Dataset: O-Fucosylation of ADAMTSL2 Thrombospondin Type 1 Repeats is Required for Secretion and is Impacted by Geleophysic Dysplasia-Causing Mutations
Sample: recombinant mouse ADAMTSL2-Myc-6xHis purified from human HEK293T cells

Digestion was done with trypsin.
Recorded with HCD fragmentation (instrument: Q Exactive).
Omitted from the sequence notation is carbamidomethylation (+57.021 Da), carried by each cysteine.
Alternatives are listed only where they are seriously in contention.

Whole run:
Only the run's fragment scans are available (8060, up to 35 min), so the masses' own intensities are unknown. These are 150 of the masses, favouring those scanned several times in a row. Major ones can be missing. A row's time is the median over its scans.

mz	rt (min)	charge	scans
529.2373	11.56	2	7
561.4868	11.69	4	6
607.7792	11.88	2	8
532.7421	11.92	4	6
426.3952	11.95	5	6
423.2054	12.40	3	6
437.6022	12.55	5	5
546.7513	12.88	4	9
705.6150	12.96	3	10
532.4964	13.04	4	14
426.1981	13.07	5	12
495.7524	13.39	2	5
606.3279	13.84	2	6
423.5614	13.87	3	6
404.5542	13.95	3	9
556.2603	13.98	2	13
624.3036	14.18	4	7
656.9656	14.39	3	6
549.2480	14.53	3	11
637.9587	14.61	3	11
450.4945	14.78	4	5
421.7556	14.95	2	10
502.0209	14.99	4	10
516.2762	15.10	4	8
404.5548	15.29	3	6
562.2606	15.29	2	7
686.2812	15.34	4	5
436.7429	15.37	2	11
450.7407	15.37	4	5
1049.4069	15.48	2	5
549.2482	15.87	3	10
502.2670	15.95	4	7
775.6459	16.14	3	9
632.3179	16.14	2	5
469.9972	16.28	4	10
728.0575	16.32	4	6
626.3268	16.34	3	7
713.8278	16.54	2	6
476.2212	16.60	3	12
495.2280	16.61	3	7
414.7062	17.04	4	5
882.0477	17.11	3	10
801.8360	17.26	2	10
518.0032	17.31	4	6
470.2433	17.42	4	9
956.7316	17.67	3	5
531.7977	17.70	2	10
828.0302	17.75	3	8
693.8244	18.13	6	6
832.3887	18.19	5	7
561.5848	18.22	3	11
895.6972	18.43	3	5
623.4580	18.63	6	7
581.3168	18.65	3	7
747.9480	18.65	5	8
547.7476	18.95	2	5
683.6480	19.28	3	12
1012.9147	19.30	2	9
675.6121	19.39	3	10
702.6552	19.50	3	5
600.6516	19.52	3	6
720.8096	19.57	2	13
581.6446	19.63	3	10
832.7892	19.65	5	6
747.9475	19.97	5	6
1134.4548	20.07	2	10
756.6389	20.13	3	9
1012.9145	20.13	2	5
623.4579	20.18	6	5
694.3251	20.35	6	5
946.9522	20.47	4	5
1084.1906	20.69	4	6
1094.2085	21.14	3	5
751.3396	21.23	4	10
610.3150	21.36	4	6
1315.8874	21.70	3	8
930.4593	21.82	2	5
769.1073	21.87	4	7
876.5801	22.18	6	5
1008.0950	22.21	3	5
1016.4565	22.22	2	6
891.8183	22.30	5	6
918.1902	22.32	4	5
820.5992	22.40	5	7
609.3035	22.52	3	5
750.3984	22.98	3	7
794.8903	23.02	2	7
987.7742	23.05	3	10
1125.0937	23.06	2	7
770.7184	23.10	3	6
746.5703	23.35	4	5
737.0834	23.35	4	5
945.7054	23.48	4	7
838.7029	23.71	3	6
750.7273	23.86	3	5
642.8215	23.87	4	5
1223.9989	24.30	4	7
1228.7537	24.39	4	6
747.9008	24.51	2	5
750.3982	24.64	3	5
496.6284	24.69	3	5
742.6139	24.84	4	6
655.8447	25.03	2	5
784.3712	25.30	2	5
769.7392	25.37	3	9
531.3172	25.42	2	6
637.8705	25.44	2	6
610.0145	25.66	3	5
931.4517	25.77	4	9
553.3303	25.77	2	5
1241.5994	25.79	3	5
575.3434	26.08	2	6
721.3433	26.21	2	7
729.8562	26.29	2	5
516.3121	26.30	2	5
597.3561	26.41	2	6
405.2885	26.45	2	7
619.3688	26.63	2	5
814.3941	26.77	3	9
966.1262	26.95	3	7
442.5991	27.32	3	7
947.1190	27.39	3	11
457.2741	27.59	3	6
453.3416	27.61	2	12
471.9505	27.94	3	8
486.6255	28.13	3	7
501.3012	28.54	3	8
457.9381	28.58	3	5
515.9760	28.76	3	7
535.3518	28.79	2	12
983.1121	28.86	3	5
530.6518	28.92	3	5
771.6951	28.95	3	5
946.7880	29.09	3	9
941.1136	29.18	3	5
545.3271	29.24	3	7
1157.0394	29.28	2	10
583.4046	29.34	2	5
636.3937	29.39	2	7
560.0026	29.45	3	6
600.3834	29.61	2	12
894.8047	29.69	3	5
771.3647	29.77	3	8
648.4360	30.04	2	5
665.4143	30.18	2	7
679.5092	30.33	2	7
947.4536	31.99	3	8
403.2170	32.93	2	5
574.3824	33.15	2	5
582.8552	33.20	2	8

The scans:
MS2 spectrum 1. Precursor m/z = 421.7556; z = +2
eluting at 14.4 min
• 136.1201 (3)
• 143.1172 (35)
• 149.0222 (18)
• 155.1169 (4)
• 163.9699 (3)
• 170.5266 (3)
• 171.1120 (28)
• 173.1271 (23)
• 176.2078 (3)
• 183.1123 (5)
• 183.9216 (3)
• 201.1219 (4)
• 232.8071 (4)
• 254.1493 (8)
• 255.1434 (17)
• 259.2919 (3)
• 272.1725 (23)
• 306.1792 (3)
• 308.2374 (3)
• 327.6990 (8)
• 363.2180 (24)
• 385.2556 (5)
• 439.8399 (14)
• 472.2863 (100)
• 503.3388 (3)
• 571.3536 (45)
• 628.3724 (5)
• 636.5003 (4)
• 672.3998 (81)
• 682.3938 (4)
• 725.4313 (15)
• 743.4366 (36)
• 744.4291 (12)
Fragment matches: a2+ (143.1172), b2+ (171.1120), internal-TV-CO (173.1271), internal-TV-H2O (183.1123), internal-TV (201.1219), b3-H2O+ (254.1493), y2-NH3+ (255.1434), y2+ (272.1725), y6-H2O++ (327.6990), y7-H2O++ (363.2180), y3+ (385.2556), y4+ (472.2863), b6+ (571.3536), y6+ (672.3998), y7-H2O+ (725.4313), y7+ (743.4366)
Candidate: VATVSLPR [secure]

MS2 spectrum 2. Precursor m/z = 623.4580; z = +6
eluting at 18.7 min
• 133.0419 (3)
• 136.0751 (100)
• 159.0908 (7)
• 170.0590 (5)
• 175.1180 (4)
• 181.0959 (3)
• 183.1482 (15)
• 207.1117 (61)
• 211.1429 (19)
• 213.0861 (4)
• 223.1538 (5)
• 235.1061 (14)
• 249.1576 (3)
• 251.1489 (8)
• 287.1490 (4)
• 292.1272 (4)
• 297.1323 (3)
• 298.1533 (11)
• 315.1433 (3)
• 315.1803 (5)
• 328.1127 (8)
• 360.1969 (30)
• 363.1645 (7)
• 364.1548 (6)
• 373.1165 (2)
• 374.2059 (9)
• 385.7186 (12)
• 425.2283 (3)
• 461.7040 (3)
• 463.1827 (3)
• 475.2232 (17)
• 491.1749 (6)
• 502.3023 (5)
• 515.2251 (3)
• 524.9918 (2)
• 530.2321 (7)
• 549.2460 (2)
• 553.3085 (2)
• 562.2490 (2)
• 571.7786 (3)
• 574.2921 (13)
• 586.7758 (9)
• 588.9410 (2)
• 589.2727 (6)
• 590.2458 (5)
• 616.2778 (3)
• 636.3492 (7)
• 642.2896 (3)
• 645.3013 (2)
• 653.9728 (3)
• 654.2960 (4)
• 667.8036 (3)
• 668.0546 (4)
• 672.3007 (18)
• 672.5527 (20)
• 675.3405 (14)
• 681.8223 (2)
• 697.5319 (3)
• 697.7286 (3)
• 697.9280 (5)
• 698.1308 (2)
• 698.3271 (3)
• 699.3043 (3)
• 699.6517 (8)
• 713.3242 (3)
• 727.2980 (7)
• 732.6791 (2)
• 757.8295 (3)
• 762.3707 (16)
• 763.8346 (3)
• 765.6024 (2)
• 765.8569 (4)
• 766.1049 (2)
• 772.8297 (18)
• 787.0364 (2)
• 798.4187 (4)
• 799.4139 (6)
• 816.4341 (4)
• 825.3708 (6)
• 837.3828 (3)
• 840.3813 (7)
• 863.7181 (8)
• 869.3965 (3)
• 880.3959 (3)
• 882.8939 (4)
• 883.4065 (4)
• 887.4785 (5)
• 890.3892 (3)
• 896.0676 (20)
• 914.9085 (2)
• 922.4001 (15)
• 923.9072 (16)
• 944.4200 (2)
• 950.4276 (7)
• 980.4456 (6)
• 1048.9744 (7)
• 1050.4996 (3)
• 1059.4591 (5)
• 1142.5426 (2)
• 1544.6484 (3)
Fragment matches: imm. C(cam) (133.0419), imm. Y (136.0751), imm. W (159.0908), y1+ (175.1180), internal-PL-CO (183.1482), a2+ (207.1117), internal-PL (211.1429), internal-PD (213.0861), internal-HI-CO (223.1538), b2+ (235.1061), internal-HI (251.1489), internal-QW-CO (287.1490), internal-YQ (292.1272), internal-QW (315.1433), internal-WK (315.1803), internal-PDD (328.1127), y3+ (360.1969), b3+ (363.1645), internal-PCD (373.1165), internal-PLY (374.2059), y8++ (461.7040), y4+ (475.2232), internal-YPDD (491.1749), internal-KPLY (502.3023), internal-DYVH (515.2251), y9++ (530.2321), b4+ (549.2460), y5+ (574.2921), y10++ (586.7758), internal-PDDYV (590.2458), y16+++ (616.2778), y17+++ (653.9728), y6+ (675.3405), y18+++ (699.6517), internal-PDDYVH (727.2980), y19+++ (732.6791), y7+ (762.3707), y13++ (772.8297), y20+++ (787.0364), y21+++ (825.3708), y22+++ (863.7181), y15++ (880.3959), b7+ (887.4785), y23+++ (896.0676), y16-H2O++ (914.9085), y8+ (922.4001), y16++ (923.9072), y24+++ (950.4276), y17++ (980.4456), y18++ (1048.9744), y9+ (1059.4591), y13+ (1544.6484)
Candidate: AYQWKPLYPDDYVHISSKPCDLHCSTVDGQR [secure]

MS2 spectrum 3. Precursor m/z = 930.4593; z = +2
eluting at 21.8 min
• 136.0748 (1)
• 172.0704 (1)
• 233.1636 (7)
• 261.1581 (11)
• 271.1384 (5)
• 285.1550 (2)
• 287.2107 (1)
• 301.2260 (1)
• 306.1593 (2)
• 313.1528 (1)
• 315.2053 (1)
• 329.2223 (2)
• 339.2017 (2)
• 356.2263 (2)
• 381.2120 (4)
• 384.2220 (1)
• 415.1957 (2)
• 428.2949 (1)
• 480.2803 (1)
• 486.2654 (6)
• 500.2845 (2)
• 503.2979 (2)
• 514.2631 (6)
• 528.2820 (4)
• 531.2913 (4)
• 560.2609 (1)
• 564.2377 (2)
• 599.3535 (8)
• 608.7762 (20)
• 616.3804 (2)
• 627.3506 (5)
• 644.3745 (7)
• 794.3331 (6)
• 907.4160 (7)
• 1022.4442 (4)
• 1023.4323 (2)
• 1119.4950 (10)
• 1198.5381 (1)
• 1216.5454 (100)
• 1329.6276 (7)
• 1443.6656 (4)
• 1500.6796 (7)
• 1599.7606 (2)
Fragment matches: internal-GN (172.0704), a2+ (233.1636), b2+ (261.1581), internal-VGN (271.1384), internal-GNL (285.1550), y2+ (306.1593), internal-VGNL (384.2220), a5+ (503.2979), b5-NH3+ (514.2631), b5+ (531.2913), y4+ (564.2377), y10++ (608.7762), a6+ (616.3804), b6-NH3+ (627.3506), b6+ (644.3745), y6+ (794.3331), y7+ (907.4160), y8+ (1022.4442), y9+ (1119.4950), y10-H2O+ (1198.5381), y10+ (1216.5454), y11+ (1329.6276), y12+ (1443.6656), y13+ (1500.6796), y14+ (1599.7606)
Candidate: LFVGNLPPDITEEEMR [secure]

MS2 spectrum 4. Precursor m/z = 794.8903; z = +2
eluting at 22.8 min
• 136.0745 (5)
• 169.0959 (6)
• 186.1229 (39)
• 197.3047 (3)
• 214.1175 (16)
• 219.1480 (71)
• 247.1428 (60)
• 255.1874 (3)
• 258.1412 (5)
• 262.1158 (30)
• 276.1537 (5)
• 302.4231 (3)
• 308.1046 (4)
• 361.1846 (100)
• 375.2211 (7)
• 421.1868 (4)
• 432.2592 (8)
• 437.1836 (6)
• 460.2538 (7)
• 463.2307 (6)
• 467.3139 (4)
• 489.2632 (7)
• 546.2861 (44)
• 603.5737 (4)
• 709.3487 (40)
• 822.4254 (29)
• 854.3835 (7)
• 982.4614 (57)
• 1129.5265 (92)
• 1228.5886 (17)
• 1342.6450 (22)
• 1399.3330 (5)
Fragment matches: imm. Y (136.0745), internal-NV-CO (186.1229), internal-NV (214.1175), a2+ (219.1480), b2+ (247.1428), y2-H2O+ (258.1412), internal-FN (262.1158), y2+ (276.1537), internal-FC (308.1046), b3+ (361.1846), y3+ (375.2211), internal-FCL (421.1868), a4+ (432.2592), internal-CLY (437.1836), b4+ (460.2538), y4+ (489.2632), y5+ (546.2861), y6+ (709.3487), y7+ (822.4254), y8+ (982.4614), y9+ (1129.5265), y10+ (1228.5886), y11+ (1342.6450)
Candidate: VFNVFCLYGNVEK [secure]

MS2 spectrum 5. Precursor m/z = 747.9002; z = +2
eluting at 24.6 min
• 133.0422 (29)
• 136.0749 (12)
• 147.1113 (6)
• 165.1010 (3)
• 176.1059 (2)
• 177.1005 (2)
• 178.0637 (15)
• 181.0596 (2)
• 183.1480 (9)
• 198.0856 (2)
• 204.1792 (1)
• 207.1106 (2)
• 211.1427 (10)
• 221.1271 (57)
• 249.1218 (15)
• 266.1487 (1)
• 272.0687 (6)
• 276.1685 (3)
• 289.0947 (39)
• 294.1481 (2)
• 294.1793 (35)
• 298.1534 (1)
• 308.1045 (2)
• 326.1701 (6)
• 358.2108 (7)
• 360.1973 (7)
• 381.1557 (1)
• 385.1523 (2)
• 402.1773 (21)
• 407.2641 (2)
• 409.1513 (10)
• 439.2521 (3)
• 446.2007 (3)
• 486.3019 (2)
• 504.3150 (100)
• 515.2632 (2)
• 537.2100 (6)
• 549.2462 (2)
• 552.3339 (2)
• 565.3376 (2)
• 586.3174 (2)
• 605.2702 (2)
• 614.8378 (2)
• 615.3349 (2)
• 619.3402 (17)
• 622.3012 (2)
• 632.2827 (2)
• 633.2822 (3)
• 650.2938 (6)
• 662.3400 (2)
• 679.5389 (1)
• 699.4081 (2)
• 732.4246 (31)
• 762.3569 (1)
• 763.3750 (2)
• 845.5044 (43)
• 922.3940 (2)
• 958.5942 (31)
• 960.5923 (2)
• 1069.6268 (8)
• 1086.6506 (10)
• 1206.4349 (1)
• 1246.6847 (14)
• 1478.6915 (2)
Fragment matches: imm. C(cam) (133.0422), y1+ (147.1113), internal-PI-CO (183.1480), internal-PI (211.1427), a2+ (221.1271), b2+ (249.1218), y2-H2O+ (276.1685), internal-CQ (289.0947), y2+ (294.1793), internal-FC (308.1045), internal-LDP (326.1701), internal-PIF (358.2108), a3+ (381.1557), internal-CQL (402.1773), y3+ (407.2641), b3+ (409.1513), internal-ILDP (439.2521), y4-H2O+ (486.3019), y4+ (504.3150), internal-CQLI (515.2632), b4+ (537.2100), internal-FCQL (549.2462), y10-H2O++ (614.8378), y10-NH3++ (615.3349), y5+ (619.3402), a5+ (622.3012), b5-H2O+ (632.2827), b5+ (650.2938), y6+ (732.4246), b6+ (763.3750), y7+ (845.5044), y8+ (958.5942), y9-NH3+ (1069.6268), y9+ (1086.6506), y10+ (1246.6847)
Candidate: TFCQLILDPIFK [secure]

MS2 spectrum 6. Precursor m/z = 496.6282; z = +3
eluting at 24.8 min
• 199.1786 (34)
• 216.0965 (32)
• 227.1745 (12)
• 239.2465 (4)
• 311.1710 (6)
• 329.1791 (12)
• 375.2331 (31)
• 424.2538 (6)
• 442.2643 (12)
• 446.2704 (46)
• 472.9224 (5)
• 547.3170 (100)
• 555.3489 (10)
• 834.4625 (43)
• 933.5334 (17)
Fragment matches: a2+ (199.1786), internal-SQ (216.0965), b2+ (227.1745), internal-ISQ-H2O (311.1710), internal-ISQ (329.1791), y3+ (375.2331), b4-H2O+ (424.2538), b4+ (442.2643), y4+ (446.2704), y5+ (547.3170), b5+ (555.3489), y8+ (834.4625), y9+ (933.5334)
Candidate: LISQIVSSITASLR [secure]

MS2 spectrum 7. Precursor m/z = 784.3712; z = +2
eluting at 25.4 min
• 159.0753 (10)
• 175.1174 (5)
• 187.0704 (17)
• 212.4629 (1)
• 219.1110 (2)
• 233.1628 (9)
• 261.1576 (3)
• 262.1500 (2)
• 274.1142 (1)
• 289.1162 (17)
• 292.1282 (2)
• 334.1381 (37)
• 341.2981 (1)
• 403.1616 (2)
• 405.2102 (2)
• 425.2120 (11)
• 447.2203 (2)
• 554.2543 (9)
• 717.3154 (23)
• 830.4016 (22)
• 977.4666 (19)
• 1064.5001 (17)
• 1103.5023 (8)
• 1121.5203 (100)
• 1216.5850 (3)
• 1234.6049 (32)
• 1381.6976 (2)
Fragment matches: a2+ (159.0753), y1+ (175.1174), b2+ (187.0704), internal-AF (219.1110), internal-FL-CO (233.1628), internal-FL (261.1576), y2+ (262.1500), internal-GSF (292.1282), b3+ (334.1381), internal-FLGS (405.2102), y3+ (425.2120), b4+ (447.2203), y4+ (554.2543), y5+ (717.3154), y6+ (830.4016), y7+ (977.4666), y8+ (1064.5001), y9-H2O+ (1103.5023), y9+ (1121.5203), y10-H2O+ (1216.5850), y10+ (1234.6049)
Candidate: DAFLGSFLYEYSR [secure]

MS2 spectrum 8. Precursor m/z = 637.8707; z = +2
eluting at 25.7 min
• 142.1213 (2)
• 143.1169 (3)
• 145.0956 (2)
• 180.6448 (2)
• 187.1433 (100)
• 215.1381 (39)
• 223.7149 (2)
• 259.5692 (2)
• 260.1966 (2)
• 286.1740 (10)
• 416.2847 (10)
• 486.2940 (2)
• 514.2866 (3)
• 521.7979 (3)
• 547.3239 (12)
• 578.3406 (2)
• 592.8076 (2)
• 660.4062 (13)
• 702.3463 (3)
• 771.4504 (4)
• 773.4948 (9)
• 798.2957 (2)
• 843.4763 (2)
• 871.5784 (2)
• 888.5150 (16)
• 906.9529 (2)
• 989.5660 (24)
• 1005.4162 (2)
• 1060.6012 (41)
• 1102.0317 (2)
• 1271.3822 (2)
Fragment matches: a2+ (187.1433), b2+ (215.1381), y2+ (260.1966), b3+ (286.1740), y4+ (416.2847), y10-H2O++ (521.7979), y5+ (547.3239), y11-H2O++ (578.3406), y6+ (660.4062), y7+ (773.4948), y8+ (888.5150), y9+ (989.5660), y10+ (1060.6012)
Candidate: TLATDILMGVLK [secure]

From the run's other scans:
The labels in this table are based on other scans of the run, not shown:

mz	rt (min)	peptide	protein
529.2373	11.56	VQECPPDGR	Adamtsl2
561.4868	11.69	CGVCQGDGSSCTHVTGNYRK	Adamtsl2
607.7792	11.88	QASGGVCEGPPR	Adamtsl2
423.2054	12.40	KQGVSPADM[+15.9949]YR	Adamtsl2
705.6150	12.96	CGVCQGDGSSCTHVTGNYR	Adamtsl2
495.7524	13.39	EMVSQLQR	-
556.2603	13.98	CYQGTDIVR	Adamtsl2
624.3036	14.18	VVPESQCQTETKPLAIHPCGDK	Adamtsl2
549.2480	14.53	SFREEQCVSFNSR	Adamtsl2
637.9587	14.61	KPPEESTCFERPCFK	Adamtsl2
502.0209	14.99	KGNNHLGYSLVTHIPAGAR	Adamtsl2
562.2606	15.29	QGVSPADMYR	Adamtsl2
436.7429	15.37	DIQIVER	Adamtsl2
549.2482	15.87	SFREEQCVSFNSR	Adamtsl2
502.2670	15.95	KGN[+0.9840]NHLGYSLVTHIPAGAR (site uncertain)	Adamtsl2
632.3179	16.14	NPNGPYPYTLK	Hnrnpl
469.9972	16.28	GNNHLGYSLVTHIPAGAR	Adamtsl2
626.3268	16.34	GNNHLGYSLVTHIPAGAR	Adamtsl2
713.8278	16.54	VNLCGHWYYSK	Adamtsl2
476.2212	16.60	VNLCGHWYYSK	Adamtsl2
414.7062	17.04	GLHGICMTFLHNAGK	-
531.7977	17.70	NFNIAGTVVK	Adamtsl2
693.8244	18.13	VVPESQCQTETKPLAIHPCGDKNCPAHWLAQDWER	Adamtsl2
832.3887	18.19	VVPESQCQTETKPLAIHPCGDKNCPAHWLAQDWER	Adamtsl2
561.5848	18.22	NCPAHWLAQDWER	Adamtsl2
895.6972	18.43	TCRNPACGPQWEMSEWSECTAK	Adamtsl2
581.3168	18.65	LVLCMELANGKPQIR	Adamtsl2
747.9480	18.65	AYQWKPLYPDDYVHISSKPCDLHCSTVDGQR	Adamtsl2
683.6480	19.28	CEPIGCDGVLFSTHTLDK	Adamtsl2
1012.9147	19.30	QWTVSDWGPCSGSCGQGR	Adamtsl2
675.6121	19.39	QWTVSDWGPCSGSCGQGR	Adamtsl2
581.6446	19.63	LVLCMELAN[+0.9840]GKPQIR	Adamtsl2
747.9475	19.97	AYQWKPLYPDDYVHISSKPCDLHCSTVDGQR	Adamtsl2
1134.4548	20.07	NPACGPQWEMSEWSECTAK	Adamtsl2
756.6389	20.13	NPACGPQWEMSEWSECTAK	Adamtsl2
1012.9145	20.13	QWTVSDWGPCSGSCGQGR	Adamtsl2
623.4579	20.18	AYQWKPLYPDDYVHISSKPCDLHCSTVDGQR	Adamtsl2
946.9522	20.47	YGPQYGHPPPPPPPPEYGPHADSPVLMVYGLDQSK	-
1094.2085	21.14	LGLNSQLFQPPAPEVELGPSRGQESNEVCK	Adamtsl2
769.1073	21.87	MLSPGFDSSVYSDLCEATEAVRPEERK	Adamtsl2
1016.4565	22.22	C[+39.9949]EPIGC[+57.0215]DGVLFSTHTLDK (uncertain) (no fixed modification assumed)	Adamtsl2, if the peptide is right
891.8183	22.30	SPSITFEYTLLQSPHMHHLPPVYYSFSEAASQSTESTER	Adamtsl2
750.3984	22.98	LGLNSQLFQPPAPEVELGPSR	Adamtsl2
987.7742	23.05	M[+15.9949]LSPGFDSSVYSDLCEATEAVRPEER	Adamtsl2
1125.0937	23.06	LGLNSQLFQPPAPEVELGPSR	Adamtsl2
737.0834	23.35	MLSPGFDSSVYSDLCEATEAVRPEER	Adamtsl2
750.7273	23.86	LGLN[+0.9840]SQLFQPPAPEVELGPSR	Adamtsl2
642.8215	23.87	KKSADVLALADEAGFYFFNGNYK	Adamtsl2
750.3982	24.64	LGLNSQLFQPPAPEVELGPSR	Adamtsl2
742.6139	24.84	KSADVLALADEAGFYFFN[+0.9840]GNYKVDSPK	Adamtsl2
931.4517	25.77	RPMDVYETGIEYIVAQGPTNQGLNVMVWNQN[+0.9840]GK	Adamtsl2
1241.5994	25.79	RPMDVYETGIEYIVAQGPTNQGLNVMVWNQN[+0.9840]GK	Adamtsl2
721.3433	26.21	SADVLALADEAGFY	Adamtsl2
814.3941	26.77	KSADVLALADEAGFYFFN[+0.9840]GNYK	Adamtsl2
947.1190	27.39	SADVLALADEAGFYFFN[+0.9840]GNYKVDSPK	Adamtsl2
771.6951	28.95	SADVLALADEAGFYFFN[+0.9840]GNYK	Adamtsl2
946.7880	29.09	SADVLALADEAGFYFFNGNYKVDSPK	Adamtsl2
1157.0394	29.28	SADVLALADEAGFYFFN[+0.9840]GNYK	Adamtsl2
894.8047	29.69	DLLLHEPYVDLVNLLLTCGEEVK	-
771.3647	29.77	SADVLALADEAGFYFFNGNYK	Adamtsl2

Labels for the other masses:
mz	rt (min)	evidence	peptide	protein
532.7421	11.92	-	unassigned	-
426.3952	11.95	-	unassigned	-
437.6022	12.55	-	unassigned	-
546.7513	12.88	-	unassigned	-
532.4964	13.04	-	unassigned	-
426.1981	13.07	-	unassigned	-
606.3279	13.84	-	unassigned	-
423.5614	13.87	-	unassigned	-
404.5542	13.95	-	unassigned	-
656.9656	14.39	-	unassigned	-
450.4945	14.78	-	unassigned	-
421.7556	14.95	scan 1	VATVSLPR	Trypsin (P00761) of Sus scrofa, a contaminant
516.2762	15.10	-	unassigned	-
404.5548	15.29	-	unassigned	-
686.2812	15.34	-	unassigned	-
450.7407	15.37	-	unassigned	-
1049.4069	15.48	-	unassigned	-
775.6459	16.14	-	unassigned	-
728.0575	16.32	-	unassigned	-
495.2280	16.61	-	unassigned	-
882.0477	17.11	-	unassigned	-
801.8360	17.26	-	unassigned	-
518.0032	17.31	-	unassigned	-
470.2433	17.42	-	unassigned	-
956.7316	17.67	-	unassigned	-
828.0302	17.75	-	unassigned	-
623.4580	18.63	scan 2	AYQWKPLYPDDYVHISSKPCDLHCSTVDGQR	Adamtsl2
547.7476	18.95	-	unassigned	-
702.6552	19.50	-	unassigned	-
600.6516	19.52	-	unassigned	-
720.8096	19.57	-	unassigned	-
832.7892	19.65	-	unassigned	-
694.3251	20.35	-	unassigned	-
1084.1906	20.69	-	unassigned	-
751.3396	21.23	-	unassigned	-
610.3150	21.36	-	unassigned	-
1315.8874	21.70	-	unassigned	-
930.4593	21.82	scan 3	LFVGNLPPDITEEEMR	Nono
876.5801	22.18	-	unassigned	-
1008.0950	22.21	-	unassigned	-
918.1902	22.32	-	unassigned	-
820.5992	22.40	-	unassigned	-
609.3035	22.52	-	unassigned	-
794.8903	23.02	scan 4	VFNVFCLYGNVEK	Hnrnpl
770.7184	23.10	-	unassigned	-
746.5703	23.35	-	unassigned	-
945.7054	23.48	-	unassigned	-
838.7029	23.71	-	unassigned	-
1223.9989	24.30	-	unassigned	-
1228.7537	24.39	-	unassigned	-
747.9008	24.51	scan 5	TFCQLILDPIFK	Eef2
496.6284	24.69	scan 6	LISQIVSSITASLR	Tuba1b (or a close relative)
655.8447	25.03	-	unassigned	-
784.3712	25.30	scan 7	DAFLGSFLYEYSR	ALB of Bos taurus, a contaminant
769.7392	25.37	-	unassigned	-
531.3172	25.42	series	probably a PEG-type polymer or detergent, one of a series 44.026 Da apart in neutral mass	-
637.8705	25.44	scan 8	TLATDILMGVLK	Dhx15
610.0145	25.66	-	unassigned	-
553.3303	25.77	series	probably a PEG-type polymer or detergent, one of a series 44.026 Da apart in neutral mass	-
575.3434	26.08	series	probably a PEG-type polymer or detergent, one of a series 44.026 Da apart in neutral mass	-
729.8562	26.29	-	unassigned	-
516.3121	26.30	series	probably a PEG-type polymer or detergent, one of a series 44.026 Da apart in neutral mass	-
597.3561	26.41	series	probably a PEG-type polymer or detergent, one of a series 44.026 Da apart in neutral mass	-
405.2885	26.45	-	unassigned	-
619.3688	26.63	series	probably a PEG-type polymer or detergent, one of a series 44.026 Da apart in neutral mass	-
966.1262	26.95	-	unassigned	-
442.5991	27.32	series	probably a PEG-type polymer or detergent, one of a series 44.026 Da apart in neutral mass	-
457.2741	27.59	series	probably a PEG-type polymer or detergent, one of a series 44.026 Da apart in neutral mass	-
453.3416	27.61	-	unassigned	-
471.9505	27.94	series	probably a PEG-type polymer or detergent, one of a series 44.026 Da apart in neutral mass	-
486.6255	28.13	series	probably a PEG-type polymer or detergent, one of a series 44.026 Da apart in neutral mass	-
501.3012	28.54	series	probably a PEG-type polymer or detergent, one of a series 44.026 Da apart in neutral mass	-
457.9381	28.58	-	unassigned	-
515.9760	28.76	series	probably a PEG-type polymer or detergent, one of a series 44.026 Da apart in neutral mass	-
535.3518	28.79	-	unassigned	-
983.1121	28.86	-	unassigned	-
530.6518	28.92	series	probably a PEG-type polymer or detergent, one of a series 44.026 Da apart in neutral mass	-
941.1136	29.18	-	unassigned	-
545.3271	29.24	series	probably a PEG-type polymer or detergent, one of a series 44.026 Da apart in neutral mass	-
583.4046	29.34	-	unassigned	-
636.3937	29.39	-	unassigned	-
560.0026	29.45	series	probably a PEG-type polymer or detergent, one of a series 44.026 Da apart in neutral mass	-
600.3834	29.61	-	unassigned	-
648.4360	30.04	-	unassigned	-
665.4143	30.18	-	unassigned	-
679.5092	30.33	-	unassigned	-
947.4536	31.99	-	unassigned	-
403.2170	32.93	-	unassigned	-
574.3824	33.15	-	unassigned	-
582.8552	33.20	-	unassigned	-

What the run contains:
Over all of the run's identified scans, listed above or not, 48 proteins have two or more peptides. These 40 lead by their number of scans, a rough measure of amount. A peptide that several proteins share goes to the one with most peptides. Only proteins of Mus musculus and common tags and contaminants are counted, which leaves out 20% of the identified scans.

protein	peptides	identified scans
ADAMTS-like protein 2 (Adamtsl2, Q7TSK7)	71	698
Splicing factor, proline- and glutamine-rich (Sfpq, Q8VIJ6)	23	59
Non-POU domain-containing octamer-binding protein (Nono, Q99K48)	20	47
Elongation factor 2 (Eef2, P58252)	22	40
Heterogeneous nuclear ribonucleoprotein L (Hnrnpl, Q8R081)	15	39
ATP-dependent RNA helicase DHX15 (Dhx15, O35286)	22	34
Albumin (ALB, P02769, Bos taurus), a common contaminant	17	32
Tubulin alpha-1B chain (Tuba1b, P05213) (or a close relative)	15	29
Actin, cytoplasmic 2 (Actg1, P63260)	16	24
Splicing factor 3B subunit 1 (Sf3b1, Q99NB9)	15	24
ATP-dependent RNA helicase DDX42 (Ddx42, Q810A7)	12	24
Splicing factor 3B subunit 3 (Sf3b3, Q921M3)	15	21
Pyruvate kinase PKM (Pkm, P52480)	14	19
Tubulin beta-5 chain (Tubb5, P99024)	12	17
Splicing factor 3A subunit 1 (Sf3a1, Q8K4Z5)	12	15
Trypsin (P00761, Sus scrofa), a common contaminant	3	14
Alpha-2-macroglobulin (A2M, Q7SIH1, Bos taurus), a common contaminant	10	13
Elongation factor 1-alpha 1 (Eef1a1, P10126)	9	13
Splicing factor 3B subunit 4 (Sf3b4, Q8QZY9)	5	12
Splicing factor 3A subunit 3 (Sf3a3, Q9D554)	7	11
DNA topoisomerase 1 (Top1, Q04750)	10	10
T-complex protein 1 subunit beta (Cct2, P80314)	4	9
T-complex protein 1 subunit alpha (Tcp1, P11983)	5	7
Transducin-like enhancer protein 1 (Tle1, Q62440) (or a close relative)	5	5
Paraspeckle component 1 (Pspc1, Q8R326)	4	5
GTP-binding nuclear protein Ran (Ran, P62827)	4	5
Splicing factor 3A subunit 2 (Sf3a2, Q62203)	4	5
Cytosolic purine 5'-nucleotidase (Nt5c2, Q3V1L4)	3	5
T-complex protein 1 subunit eta (Cct7, P80313)	3	5
Small ribosomal subunit protein RACK1 (Rack1, P68040)	4	4
Calsyntenin-3 (Clstn3, Q99JH7)	3	4
Splicing factor 1 (Sf1, Q64213)	2	4
Complement C3 (C3, Q2UVX4, Bos taurus), a common contaminant	2	4
Heat shock cognate 71 kDa protein (Hspa8, P63017)	3	3
PHD finger-like domain-containing protein 5A (Phf5a, P83870)	3	3
Alpha-1-antiproteinase (SERPINA1, P34955, Bos taurus), a common contaminant	2	3
Prelamin-A/C (Lmna, P48678)	2	2
Creatine kinase B-type (Ckb, Q04447)	2	2
Transducin-like enhancer protein 3 (Tle3, Q08122)	2	2
Cysteine-rich secretory protein LCCL domain-containing 1 (Crispld1, Q8CGD2)	2	2